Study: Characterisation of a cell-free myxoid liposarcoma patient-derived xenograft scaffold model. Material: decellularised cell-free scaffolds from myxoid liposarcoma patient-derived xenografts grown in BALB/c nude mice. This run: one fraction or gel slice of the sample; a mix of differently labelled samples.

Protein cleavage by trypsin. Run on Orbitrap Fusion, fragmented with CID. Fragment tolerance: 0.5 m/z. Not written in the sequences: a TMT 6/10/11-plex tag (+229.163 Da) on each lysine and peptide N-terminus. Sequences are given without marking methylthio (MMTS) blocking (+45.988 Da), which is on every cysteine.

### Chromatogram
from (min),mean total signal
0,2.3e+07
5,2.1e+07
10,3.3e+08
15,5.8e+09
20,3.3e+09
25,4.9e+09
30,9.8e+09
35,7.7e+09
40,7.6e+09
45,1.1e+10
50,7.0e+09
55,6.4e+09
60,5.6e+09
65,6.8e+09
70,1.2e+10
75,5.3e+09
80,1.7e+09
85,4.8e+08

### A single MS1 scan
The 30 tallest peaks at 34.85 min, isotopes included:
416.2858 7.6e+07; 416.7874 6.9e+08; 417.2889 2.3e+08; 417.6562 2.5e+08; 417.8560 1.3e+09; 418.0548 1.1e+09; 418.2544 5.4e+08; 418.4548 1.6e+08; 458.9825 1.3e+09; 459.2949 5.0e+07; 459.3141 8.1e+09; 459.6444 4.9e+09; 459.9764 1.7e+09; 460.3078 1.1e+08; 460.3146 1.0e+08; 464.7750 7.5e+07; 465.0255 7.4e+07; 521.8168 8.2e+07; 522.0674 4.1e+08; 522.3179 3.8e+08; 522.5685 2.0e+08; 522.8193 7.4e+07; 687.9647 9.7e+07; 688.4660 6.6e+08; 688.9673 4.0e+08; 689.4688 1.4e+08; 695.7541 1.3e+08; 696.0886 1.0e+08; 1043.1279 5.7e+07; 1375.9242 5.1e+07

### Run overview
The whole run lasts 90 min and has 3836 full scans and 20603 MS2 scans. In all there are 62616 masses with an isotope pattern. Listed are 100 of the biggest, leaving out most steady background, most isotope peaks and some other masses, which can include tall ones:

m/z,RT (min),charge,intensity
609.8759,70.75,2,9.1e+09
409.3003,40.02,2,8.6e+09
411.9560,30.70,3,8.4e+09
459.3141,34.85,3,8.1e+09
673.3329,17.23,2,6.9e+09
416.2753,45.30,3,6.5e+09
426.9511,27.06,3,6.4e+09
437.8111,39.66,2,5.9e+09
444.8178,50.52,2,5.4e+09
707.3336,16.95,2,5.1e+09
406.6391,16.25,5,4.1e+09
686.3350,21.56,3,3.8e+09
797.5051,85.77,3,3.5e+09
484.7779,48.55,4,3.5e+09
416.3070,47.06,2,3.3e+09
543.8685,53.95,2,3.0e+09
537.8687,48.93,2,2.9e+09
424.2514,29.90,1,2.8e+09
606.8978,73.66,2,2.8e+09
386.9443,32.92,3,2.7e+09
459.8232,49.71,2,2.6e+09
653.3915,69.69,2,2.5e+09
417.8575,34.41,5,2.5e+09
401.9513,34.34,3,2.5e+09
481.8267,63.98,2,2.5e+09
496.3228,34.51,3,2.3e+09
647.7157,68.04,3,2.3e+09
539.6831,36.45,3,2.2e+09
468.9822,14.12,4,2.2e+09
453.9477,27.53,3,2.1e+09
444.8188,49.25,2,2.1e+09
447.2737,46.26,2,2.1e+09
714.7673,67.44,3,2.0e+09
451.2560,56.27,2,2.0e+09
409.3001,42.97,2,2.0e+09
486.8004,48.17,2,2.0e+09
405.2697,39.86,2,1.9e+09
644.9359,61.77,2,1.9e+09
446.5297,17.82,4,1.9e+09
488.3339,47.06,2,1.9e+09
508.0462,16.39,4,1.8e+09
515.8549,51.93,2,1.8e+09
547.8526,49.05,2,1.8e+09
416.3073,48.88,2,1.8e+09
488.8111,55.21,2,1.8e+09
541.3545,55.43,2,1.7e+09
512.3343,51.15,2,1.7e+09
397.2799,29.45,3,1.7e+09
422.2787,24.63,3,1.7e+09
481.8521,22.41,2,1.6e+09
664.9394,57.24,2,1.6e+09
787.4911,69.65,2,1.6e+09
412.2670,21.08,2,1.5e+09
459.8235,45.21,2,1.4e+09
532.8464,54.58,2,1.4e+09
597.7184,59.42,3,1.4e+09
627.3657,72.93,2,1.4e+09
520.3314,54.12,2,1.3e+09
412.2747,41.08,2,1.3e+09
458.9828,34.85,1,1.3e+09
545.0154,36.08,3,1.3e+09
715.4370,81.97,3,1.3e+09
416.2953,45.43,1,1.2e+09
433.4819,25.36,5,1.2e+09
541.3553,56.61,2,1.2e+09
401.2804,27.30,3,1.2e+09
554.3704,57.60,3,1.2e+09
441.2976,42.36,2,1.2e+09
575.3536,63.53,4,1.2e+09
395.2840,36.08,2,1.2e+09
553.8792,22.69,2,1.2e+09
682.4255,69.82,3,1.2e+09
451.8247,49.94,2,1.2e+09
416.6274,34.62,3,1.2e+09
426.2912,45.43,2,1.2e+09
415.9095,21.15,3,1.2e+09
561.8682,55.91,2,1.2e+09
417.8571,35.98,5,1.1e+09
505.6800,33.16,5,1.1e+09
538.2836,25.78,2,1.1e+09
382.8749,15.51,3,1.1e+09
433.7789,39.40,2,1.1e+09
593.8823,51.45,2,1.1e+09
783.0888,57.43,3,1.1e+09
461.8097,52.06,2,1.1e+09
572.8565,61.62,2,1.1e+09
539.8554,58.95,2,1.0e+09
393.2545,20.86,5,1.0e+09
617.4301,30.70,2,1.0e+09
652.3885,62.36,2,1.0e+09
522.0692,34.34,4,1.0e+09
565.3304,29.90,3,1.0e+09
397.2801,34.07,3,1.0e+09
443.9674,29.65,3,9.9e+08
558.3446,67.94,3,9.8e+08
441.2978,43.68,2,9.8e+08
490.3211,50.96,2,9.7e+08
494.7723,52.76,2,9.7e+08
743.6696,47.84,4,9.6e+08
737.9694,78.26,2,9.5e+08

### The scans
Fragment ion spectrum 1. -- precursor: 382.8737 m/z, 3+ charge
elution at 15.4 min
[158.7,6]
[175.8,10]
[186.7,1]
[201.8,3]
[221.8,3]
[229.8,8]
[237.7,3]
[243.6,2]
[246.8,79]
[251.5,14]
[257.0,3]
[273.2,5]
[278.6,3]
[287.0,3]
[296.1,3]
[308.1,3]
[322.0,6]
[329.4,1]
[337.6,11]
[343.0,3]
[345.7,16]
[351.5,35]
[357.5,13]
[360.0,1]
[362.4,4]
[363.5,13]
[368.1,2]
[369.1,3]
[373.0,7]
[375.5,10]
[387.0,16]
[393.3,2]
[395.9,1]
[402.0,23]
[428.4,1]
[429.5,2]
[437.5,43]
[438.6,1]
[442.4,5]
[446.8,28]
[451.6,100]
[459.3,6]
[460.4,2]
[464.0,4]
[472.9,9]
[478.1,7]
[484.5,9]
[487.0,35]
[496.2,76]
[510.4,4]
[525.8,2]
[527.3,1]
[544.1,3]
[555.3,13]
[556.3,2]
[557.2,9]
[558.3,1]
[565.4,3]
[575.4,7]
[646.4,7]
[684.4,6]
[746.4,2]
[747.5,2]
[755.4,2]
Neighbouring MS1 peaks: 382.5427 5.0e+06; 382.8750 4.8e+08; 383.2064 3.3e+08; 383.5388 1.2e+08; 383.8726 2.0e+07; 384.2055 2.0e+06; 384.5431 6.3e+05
Match: DRAEAEAR
Reliability: very high, 99%
Labelled peaks: 251.5 -> b2^2+, 351.5 -> b4^2+, 375.5 -> y3, 387.0 -> b5^2+, 402.0 -> y7^2+, 451.6 -> b6^2+, 484.5 -> b2-17, 487.0 -> b7^2+, 555.3 -> b3-17, 556.3 -> b3-17 13C, 575.4 -> y5, 646.4 -> y6

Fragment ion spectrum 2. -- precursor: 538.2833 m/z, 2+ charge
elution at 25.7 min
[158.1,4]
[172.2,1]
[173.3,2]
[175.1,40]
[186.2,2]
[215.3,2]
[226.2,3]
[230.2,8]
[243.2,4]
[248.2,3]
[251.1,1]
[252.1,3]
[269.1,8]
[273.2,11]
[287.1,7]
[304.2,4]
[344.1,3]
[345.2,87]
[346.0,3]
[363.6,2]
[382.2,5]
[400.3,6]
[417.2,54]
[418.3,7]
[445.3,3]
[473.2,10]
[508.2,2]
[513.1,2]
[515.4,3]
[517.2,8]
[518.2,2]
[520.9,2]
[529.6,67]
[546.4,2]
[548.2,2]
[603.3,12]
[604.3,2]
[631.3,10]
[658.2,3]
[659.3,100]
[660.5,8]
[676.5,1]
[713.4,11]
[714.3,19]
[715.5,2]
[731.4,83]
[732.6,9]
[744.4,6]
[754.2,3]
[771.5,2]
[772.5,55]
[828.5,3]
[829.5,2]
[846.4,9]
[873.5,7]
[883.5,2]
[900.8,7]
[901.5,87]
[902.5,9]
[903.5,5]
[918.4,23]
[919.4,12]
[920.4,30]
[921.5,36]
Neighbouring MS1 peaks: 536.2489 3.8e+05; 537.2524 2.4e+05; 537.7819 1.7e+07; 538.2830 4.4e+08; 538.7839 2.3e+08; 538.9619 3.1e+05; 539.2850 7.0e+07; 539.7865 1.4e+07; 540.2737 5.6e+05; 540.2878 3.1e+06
Match: DQGELER
Reliability: very high, 99%
Labelled peaks: 158.1 -> y1-17, 175.1 -> y1, 287.1 -> y2-17, 304.2 -> y2, 345.2 -> b1, 400.3 -> y3-17, 417.2 -> y3, 418.3 -> y3 13C, 445.3 -> a2, 473.2 -> b2, 529.6 -> p-18^2+, 546.4 -> y4, 603.3 -> y5, 604.3 -> y5 13C, 631.3 -> a4, 659.3 -> b4, 660.5 -> b4 13C, 713.4 -> y6-18, 714.3 -> y6-17, 715.5 -> y6-17 13C, 731.4 -> y6, 732.6 -> y6 13C, 744.4 -> a5, 772.5 -> b5, 873.5 -> a6, 901.5 -> b6, 902.5 -> b6 13C

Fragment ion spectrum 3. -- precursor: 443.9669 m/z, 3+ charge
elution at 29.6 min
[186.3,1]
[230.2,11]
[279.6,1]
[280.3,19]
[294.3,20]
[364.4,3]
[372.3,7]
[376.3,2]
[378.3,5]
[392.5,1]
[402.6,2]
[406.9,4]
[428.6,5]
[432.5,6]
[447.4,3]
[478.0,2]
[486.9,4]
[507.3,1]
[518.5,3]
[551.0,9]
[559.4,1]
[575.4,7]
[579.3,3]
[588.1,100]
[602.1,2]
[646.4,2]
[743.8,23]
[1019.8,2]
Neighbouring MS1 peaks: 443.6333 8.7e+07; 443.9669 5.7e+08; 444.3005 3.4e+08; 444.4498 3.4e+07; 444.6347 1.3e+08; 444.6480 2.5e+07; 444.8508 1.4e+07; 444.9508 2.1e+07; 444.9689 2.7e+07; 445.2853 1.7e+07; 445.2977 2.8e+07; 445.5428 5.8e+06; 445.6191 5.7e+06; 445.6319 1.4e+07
Match: KPAGAAK
Reliability: very high, 99%
Labelled peaks: 294.3 -> b1^2+, 372.3 -> y6^2+, 376.3 -> y1, 378.3 -> b3^2+, 406.9 -> b4^2+, 447.4 -> y2, 478.0 -> b6^2+, 518.5 -> y3, 559.4 -> a1, 575.4 -> y4, 646.4 -> y5

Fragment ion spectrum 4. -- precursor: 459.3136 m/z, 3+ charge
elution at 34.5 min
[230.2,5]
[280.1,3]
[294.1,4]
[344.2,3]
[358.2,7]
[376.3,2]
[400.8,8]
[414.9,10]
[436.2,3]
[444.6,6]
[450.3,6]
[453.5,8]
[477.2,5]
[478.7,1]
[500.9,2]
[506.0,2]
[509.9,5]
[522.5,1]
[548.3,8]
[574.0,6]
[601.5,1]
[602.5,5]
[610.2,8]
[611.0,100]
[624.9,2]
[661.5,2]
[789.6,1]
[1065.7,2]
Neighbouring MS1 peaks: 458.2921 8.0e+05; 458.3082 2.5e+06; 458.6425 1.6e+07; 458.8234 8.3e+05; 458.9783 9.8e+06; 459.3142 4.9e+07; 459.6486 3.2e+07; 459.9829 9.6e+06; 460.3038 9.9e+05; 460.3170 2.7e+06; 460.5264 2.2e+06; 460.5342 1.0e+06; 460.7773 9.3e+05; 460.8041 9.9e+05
Match: AAKVATK
Reliability: high, 90%
Labelled peaks: 344.2 -> a2, 358.2 -> y1-18, 376.3 -> y1, 414.9 -> b4^2+, 450.3 -> b5^2+, 453.5 -> p-18^3+, 477.2 -> y2, 548.3 -> y3

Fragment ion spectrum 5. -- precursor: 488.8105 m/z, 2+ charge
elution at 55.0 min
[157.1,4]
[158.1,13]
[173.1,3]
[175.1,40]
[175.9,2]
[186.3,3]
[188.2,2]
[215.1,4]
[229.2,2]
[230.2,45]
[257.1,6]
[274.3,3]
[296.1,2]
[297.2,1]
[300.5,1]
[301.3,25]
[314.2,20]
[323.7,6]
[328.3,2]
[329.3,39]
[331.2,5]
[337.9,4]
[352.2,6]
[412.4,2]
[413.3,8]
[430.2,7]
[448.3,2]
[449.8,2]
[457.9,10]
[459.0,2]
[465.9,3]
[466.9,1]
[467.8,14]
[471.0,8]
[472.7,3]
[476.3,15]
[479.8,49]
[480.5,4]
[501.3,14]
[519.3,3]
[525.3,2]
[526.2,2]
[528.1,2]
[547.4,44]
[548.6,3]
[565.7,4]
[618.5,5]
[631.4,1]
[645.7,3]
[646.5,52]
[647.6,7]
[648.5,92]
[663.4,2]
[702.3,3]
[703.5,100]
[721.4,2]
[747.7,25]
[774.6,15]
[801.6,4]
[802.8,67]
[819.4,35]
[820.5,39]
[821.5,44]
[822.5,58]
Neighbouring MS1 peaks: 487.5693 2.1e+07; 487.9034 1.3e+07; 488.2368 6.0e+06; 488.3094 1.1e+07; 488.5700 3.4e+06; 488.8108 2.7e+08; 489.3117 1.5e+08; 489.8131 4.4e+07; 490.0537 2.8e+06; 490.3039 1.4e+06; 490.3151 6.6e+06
Match: VFAVGVR
Reliability: very high, 99%
Labelled peaks: 157.1 -> y1-18, 158.1 -> y1-17, 175.1 -> y1, 257.1 -> y2-17, 274.3 -> y2, 301.3 -> a1, 314.2 -> y3-17, 329.3 -> b1, 331.2 -> y3, 413.3 -> y4-17, 430.2 -> y4, 476.3 -> b2, 479.8 -> p-18^2+, 501.3 -> y5, 519.3 -> a3, 547.4 -> b3, 618.5 -> a4, 646.5 -> b4, 647.6 -> b4 13C, 648.5 -> y6, 703.5 -> b5, 774.6 -> a6

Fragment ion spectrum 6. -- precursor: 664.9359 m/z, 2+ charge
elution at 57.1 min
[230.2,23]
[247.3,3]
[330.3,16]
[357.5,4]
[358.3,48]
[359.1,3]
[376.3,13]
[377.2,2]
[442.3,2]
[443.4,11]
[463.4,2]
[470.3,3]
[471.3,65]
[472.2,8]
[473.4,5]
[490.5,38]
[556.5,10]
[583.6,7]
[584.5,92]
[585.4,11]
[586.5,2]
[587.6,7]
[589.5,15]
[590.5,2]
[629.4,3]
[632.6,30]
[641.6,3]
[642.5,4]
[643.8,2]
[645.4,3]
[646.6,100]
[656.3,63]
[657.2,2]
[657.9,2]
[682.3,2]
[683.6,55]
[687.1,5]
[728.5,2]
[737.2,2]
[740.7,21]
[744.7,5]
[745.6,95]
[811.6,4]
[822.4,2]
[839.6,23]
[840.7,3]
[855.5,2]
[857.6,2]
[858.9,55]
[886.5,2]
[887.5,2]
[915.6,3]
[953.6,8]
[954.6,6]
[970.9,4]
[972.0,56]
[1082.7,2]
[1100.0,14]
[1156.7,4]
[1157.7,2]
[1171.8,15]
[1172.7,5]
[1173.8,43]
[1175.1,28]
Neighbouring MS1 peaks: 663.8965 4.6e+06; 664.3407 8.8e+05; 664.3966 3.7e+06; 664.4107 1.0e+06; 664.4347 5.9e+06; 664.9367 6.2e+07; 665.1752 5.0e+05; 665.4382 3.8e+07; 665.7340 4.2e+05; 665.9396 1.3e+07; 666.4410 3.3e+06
Match: QLIVGVNK
Reliability: high, 90%
Also possible: QILVGVNK, very low, 5%
Labelled peaks (first sequence): 330.3 -> a1, 358.3 -> b1, 359.1 -> b1 13C, 376.3 -> y1, 377.2 -> y1 13C, 443.4 -> a2, 471.3 -> b2, 472.2 -> b2 13C, 490.5 -> y2, 556.5 -> a3, 584.5 -> b3, 585.4 -> b3 13C, 589.5 -> y3, 590.5 -> y3 13C, 629.4 -> y4-17, 646.6 -> y4, 656.3 -> p-18^2+, 683.6 -> b4, 740.7 -> b5, 745.6 -> y5, 811.6 -> a6, 839.6 -> b6, 858.9 -> y6, 953.6 -> b7, 972.0 -> y7

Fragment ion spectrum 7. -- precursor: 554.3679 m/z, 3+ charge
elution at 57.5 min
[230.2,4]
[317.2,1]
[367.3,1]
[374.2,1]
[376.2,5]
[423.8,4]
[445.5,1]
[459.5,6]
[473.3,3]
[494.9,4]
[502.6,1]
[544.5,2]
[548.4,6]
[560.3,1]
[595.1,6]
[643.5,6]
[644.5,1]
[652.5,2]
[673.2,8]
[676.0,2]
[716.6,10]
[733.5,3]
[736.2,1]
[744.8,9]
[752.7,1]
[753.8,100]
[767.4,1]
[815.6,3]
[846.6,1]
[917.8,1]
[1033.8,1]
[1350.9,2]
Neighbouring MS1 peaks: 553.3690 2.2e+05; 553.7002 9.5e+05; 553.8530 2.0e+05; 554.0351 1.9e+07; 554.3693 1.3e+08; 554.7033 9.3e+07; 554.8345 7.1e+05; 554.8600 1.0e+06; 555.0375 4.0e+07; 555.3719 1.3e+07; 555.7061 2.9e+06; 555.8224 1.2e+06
Match: SGVSLAALKK
Reliability: very high, 99%
Labelled peaks: 317.2 -> b1, 374.2 -> b2, 376.2 -> y1, 423.8 -> y3^2+, 459.5 -> y4^2+, 473.3 -> b3, 494.9 -> y5^2+, 548.4 -> p-18^3+, 560.3 -> b4, 595.1 -> y7^2+, 643.5 -> b9^2+, 716.6 -> y2-17, 733.5 -> y2, 744.8 -> b6, 815.6 -> b7, 846.6 -> y3

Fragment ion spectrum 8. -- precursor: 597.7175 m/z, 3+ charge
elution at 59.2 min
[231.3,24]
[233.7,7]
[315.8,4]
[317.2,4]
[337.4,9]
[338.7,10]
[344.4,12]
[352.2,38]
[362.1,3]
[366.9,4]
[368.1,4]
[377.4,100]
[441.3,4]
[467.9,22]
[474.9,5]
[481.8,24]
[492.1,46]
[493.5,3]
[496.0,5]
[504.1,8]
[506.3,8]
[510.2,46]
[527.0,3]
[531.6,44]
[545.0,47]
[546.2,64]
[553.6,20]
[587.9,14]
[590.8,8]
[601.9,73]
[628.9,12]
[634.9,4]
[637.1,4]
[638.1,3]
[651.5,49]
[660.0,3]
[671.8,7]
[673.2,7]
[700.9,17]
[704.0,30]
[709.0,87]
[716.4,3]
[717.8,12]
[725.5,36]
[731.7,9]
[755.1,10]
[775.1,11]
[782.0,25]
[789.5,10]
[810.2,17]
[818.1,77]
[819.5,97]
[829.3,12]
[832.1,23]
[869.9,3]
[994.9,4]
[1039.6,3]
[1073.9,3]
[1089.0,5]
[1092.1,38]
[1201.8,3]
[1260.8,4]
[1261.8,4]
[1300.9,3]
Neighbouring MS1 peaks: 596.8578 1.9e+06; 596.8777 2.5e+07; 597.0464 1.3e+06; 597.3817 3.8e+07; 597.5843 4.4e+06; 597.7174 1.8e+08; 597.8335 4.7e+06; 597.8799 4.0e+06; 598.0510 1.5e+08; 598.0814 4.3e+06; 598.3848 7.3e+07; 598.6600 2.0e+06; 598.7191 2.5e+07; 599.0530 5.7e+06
Match: LKPYGALVDK
Reliability: moderate, 65%
Labelled peaks: 352.2 -> y4^2+, 545.0 -> b6^2+, 546.2 -> y8^2+, 601.9 -> b7^2+, 1201.8 -> b7, 1300.9 -> b8

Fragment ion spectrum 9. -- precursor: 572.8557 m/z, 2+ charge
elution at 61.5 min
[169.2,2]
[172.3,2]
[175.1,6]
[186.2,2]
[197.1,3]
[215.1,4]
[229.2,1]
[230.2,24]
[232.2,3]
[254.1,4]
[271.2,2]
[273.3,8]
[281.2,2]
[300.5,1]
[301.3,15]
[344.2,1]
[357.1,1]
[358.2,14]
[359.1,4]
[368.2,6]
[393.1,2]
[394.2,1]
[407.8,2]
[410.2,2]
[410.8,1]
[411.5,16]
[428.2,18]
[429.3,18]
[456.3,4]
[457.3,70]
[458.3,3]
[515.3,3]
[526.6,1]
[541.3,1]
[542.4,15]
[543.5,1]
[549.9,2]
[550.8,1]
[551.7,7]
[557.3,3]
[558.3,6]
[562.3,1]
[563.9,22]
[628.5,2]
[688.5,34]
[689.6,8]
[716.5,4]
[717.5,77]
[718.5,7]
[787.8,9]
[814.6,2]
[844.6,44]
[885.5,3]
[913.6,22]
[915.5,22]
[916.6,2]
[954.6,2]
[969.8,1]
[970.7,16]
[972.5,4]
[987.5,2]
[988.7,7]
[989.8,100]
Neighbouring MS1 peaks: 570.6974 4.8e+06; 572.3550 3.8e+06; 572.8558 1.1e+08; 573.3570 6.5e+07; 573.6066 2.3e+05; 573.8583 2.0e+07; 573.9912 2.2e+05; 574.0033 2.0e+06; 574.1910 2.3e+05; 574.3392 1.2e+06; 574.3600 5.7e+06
Match: AGVIFPVGR
Reliability: very high, 99%
Labelled peaks: 175.1 -> y1, 232.2 -> y2, 273.3 -> a1, 301.3 -> b1, 358.2 -> b2, 359.1 -> b2 13C, 428.2 -> y4, 457.3 -> b3, 458.3 -> b3 13C, 542.4 -> a4, 557.3 -> y5-18, 558.3 -> y5-17, 563.9 -> p-18^2+, 688.5 -> y6, 689.6 -> y6 13C, 717.5 -> b5, 718.5 -> b5 13C, 814.6 -> b6, 844.6 -> y8, 885.5 -> a7, 913.6 -> b7, 970.7 -> b8

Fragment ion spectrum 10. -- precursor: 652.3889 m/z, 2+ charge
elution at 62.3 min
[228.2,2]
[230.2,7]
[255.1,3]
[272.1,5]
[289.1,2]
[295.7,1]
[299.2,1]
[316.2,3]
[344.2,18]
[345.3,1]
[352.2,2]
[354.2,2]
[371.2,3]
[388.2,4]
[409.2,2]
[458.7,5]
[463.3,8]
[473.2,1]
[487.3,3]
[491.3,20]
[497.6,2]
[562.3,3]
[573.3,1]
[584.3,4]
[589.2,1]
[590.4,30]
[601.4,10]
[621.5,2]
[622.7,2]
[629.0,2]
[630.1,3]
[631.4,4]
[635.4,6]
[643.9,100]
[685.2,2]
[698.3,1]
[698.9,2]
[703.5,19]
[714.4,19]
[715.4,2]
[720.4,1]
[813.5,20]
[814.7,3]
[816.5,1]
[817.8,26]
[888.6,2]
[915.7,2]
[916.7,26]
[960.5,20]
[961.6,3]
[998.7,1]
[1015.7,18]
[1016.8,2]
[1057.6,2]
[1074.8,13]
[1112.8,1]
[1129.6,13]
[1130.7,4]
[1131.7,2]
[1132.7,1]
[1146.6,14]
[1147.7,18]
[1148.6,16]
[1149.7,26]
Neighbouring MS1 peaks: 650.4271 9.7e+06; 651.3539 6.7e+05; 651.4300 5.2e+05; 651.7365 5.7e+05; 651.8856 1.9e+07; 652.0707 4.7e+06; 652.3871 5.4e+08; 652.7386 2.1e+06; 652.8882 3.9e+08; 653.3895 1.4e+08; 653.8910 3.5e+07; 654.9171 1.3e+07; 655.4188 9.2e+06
Match: NFVINVVNR
Reliability: very high, 99%
Labelled peaks: 272.1 -> y2-17, 289.1 -> y2, 316.2 -> a1, 344.2 -> b1, 371.2 -> y3-17, 388.2 -> y3, 463.3 -> a2, 487.3 -> y4, 491.3 -> b2, 562.3 -> a3, 584.3 -> y5-17, 590.4 -> b3, 601.4 -> y5, 643.9 -> p-18^2+, 703.5 -> b4, 714.4 -> y6, 715.4 -> y6 13C, 813.5 -> y7, 814.7 -> y7 13C, 888.6 -> a6, 916.7 -> b6, 960.5 -> y8, 961.6 -> y8 13C, 1015.7 -> b7, 1016.8 -> b7 13C, 1129.6 -> b8, 1130.7 -> b8 13C

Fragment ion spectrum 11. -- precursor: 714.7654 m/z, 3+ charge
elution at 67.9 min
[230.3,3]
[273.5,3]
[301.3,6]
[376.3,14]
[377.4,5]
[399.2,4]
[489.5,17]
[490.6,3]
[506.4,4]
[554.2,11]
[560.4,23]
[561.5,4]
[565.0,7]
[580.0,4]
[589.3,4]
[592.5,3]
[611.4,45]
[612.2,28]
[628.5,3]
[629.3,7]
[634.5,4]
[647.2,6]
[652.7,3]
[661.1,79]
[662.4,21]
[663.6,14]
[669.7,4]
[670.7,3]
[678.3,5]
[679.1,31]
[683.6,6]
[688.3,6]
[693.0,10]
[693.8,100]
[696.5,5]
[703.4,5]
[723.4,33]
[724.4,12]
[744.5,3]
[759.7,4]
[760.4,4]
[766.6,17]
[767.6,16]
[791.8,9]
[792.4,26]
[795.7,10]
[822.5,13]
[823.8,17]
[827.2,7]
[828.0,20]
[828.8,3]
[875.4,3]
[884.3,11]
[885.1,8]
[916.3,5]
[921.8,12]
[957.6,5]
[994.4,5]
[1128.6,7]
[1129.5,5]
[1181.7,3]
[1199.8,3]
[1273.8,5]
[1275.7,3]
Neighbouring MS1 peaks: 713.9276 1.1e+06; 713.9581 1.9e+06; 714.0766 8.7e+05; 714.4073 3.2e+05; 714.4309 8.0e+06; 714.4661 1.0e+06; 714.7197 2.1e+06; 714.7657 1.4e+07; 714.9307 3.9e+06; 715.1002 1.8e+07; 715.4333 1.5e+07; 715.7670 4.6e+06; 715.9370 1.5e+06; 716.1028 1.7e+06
Match: KTVTAM[Oxidation]DVVYALK
Reliability: very high, 99%
Labelled peaks: 376.3 -> y1, 377.4 -> y1 13C, 489.5 -> y2, 490.6 -> y2 13C, 554.2 -> b6^2+, 560.4 -> y3, 561.5 -> y3 13C, 592.5 -> y8^2+, 611.4 -> b7^2+, 661.1 -> b8^2+, 678.3 -> y10^2+, 723.4 -> y4, 724.4 -> y4 13C, 759.7 -> a3, 792.4 -> b10^2+, 822.5 -> y5, 884.3 -> b12^2+, 921.8 -> y6

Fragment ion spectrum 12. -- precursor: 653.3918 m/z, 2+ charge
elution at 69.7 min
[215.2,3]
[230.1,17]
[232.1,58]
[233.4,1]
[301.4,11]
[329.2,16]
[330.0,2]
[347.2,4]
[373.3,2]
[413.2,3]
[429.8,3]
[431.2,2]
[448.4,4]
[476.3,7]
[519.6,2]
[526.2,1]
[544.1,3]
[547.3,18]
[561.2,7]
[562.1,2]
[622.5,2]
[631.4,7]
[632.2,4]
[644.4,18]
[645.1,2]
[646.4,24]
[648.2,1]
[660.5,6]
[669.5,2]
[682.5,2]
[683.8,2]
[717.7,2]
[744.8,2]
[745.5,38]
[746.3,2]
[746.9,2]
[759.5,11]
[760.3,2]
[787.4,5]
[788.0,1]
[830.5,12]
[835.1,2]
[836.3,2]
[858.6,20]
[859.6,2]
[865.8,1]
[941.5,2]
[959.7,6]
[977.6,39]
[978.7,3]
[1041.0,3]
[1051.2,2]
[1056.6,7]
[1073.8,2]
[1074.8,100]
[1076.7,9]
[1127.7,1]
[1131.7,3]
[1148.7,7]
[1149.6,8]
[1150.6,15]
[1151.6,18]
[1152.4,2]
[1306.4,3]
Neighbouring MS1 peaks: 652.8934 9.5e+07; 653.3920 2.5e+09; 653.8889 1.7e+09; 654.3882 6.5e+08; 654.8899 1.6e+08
Match: VFAVVITDGR
Reliability: very high, 99%
Labelled peaks: 215.2 -> y2-17, 232.1 -> y2, 301.4 -> a1, 329.2 -> b1 or y3-18, 347.2 -> y3, 476.3 -> b2, 547.3 -> b3, 561.2 -> y5, 562.1 -> y5 13C, 644.4 -> p-18^2+, 646.4 -> b4, 660.5 -> y6, 745.5 -> b5, 759.5 -> y7, 760.3 -> y7 13C, 830.5 -> y8, 858.6 -> b6, 859.6 -> b6 13C, 959.7 -> b7, 977.6 -> y9, 978.7 -> y9 13C, 1056.6 -> b8-18, 1074.8 -> b8, 1131.7 -> b9

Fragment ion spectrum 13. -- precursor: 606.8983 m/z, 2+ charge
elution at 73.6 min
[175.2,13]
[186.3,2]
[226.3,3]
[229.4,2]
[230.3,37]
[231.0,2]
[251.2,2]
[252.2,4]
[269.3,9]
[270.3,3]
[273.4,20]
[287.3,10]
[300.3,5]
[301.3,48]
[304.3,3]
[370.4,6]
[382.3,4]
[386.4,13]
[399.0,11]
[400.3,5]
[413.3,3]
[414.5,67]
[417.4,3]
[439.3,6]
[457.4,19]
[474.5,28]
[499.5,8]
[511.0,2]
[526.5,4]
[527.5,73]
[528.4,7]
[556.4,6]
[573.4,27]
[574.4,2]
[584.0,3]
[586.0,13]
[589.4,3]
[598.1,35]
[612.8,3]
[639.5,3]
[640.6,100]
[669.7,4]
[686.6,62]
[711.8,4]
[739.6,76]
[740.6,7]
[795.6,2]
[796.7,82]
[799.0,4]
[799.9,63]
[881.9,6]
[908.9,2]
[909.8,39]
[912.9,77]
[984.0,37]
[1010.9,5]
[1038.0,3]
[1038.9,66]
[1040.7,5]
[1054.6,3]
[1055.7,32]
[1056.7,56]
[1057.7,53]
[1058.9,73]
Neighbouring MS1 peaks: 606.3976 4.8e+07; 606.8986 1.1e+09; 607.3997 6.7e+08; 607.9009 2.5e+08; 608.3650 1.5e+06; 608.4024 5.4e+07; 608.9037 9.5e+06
Match: ALILVGLER
Reliability: very high, 99%
Labelled peaks: 175.2 -> y1, 273.4 -> a1, 287.3 -> y2-17 or y5^2+, 301.3 -> b1, 304.3 -> y2, 386.4 -> a2, 414.5 -> b2, 417.4 -> y3, 474.5 -> y4, 499.5 -> a3, 527.5 -> b3, 528.4 -> b3 13C, 556.4 -> y5-17, 573.4 -> y5, 574.4 -> y5 13C, 598.1 -> p-18^2+, 640.6 -> b4, 686.6 -> y6, 739.6 -> b5, 740.6 -> b5 13C, 796.7 -> b6, 799.9 -> y7, 881.9 -> a7, 909.8 -> b7, 912.9 -> y8, 1010.9 -> a8, 1038.9 -> b8

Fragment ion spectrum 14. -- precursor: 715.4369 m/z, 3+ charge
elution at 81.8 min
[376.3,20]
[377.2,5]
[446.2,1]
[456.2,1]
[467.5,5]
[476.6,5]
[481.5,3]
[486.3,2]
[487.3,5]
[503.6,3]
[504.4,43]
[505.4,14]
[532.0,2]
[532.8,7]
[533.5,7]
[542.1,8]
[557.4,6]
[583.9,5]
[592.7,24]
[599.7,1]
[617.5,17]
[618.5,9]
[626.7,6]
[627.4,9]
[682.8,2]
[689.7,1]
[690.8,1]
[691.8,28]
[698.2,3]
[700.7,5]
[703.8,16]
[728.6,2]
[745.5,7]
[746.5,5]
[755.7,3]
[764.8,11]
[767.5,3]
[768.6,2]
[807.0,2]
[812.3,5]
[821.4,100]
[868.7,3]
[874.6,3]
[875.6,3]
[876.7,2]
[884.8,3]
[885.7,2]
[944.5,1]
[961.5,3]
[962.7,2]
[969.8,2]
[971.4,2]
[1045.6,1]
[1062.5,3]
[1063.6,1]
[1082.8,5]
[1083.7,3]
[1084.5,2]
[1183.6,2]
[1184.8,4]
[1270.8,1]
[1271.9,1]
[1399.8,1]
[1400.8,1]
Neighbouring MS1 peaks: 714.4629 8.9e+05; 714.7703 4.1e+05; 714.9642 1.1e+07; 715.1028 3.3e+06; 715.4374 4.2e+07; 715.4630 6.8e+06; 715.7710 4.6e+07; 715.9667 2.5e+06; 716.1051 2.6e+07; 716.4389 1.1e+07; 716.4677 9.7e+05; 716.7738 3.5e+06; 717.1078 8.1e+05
Match: LLTPITTLTSEQIQK
Reliability: very high, 99%
Labelled peaks: 376.3 -> y1, 377.2 -> y1 13C, 481.5 -> y6^2+, 486.3 -> y2-18, 487.3 -> y2-17, 504.4 -> y2, 505.4 -> y2 13C, 532.0 -> y7^2+, 542.1 -> b8^2+, 557.4 -> b3, 592.7 -> b9^2+, 617.5 -> y3, 618.5 -> y3 13C, 627.4 -> b10-18^2+ or b10-17^2+, 691.8 -> b11-18^2+, 700.7 -> b11^2+, 745.5 -> y4, 764.8 -> b12^2+, 767.5 -> b5, 821.4 -> b13^2+, 868.7 -> b6, 874.6 -> y5, 961.5 -> y6, 969.8 -> b7, 1062.5 -> y7, 1063.6 -> y7 13C, 1082.8 -> b8, 1083.7 -> b8 13C, 1270.8 -> b10, 1399.8 -> b11

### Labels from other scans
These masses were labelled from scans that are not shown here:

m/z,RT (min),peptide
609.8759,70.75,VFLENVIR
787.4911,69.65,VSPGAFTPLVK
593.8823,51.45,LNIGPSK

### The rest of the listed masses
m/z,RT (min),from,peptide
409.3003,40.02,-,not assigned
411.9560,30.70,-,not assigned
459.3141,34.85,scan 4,AAKVATK
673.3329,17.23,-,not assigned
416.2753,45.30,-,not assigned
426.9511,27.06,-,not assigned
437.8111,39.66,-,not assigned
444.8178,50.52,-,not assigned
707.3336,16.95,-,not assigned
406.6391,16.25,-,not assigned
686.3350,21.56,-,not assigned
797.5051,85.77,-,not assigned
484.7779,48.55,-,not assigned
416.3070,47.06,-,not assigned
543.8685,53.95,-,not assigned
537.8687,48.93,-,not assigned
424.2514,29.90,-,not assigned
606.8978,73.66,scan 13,ALILVGLER
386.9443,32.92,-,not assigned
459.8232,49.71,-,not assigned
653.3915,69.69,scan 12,VFAVVITDGR
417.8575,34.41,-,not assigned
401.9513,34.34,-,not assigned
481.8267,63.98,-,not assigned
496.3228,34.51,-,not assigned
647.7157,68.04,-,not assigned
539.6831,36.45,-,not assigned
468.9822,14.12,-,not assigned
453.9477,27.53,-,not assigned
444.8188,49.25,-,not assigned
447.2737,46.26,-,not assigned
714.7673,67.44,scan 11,KTVTAM[Oxidation]DVVYALK
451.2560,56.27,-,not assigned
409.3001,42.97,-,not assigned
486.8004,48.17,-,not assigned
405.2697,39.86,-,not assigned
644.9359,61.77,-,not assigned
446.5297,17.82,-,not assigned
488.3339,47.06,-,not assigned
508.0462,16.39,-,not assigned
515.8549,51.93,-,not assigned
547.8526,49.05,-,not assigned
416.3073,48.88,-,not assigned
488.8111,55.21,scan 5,VFAVGVR
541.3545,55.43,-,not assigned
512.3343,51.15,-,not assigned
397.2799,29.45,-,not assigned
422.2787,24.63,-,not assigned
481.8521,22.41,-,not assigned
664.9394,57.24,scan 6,QLIVGVNK
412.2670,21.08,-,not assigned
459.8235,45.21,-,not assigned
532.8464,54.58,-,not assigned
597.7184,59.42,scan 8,LKPYGALVDK (uncertain)
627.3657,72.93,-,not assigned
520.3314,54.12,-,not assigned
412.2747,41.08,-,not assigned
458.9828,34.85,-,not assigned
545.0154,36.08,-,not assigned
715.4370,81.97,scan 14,LLTPITTLTSEQIQK
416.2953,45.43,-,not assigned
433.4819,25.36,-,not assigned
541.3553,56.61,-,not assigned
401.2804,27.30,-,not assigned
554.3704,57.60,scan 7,SGVSLAALKK
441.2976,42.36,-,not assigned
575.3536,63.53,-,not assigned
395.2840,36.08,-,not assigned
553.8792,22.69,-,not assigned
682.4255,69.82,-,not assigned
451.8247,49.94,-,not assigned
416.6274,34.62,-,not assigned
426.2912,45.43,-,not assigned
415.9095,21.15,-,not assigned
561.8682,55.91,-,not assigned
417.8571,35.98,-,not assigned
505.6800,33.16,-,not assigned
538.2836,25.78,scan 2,DQGELER
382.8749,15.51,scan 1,DRAEAEAR
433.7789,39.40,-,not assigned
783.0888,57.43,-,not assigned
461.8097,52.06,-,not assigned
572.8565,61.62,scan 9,AGVIFPVGR
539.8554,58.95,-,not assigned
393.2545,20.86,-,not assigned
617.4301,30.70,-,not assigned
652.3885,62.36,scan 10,NFVINVVNR
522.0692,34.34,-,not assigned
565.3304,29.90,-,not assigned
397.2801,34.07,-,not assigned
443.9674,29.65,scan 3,KPAGAAK
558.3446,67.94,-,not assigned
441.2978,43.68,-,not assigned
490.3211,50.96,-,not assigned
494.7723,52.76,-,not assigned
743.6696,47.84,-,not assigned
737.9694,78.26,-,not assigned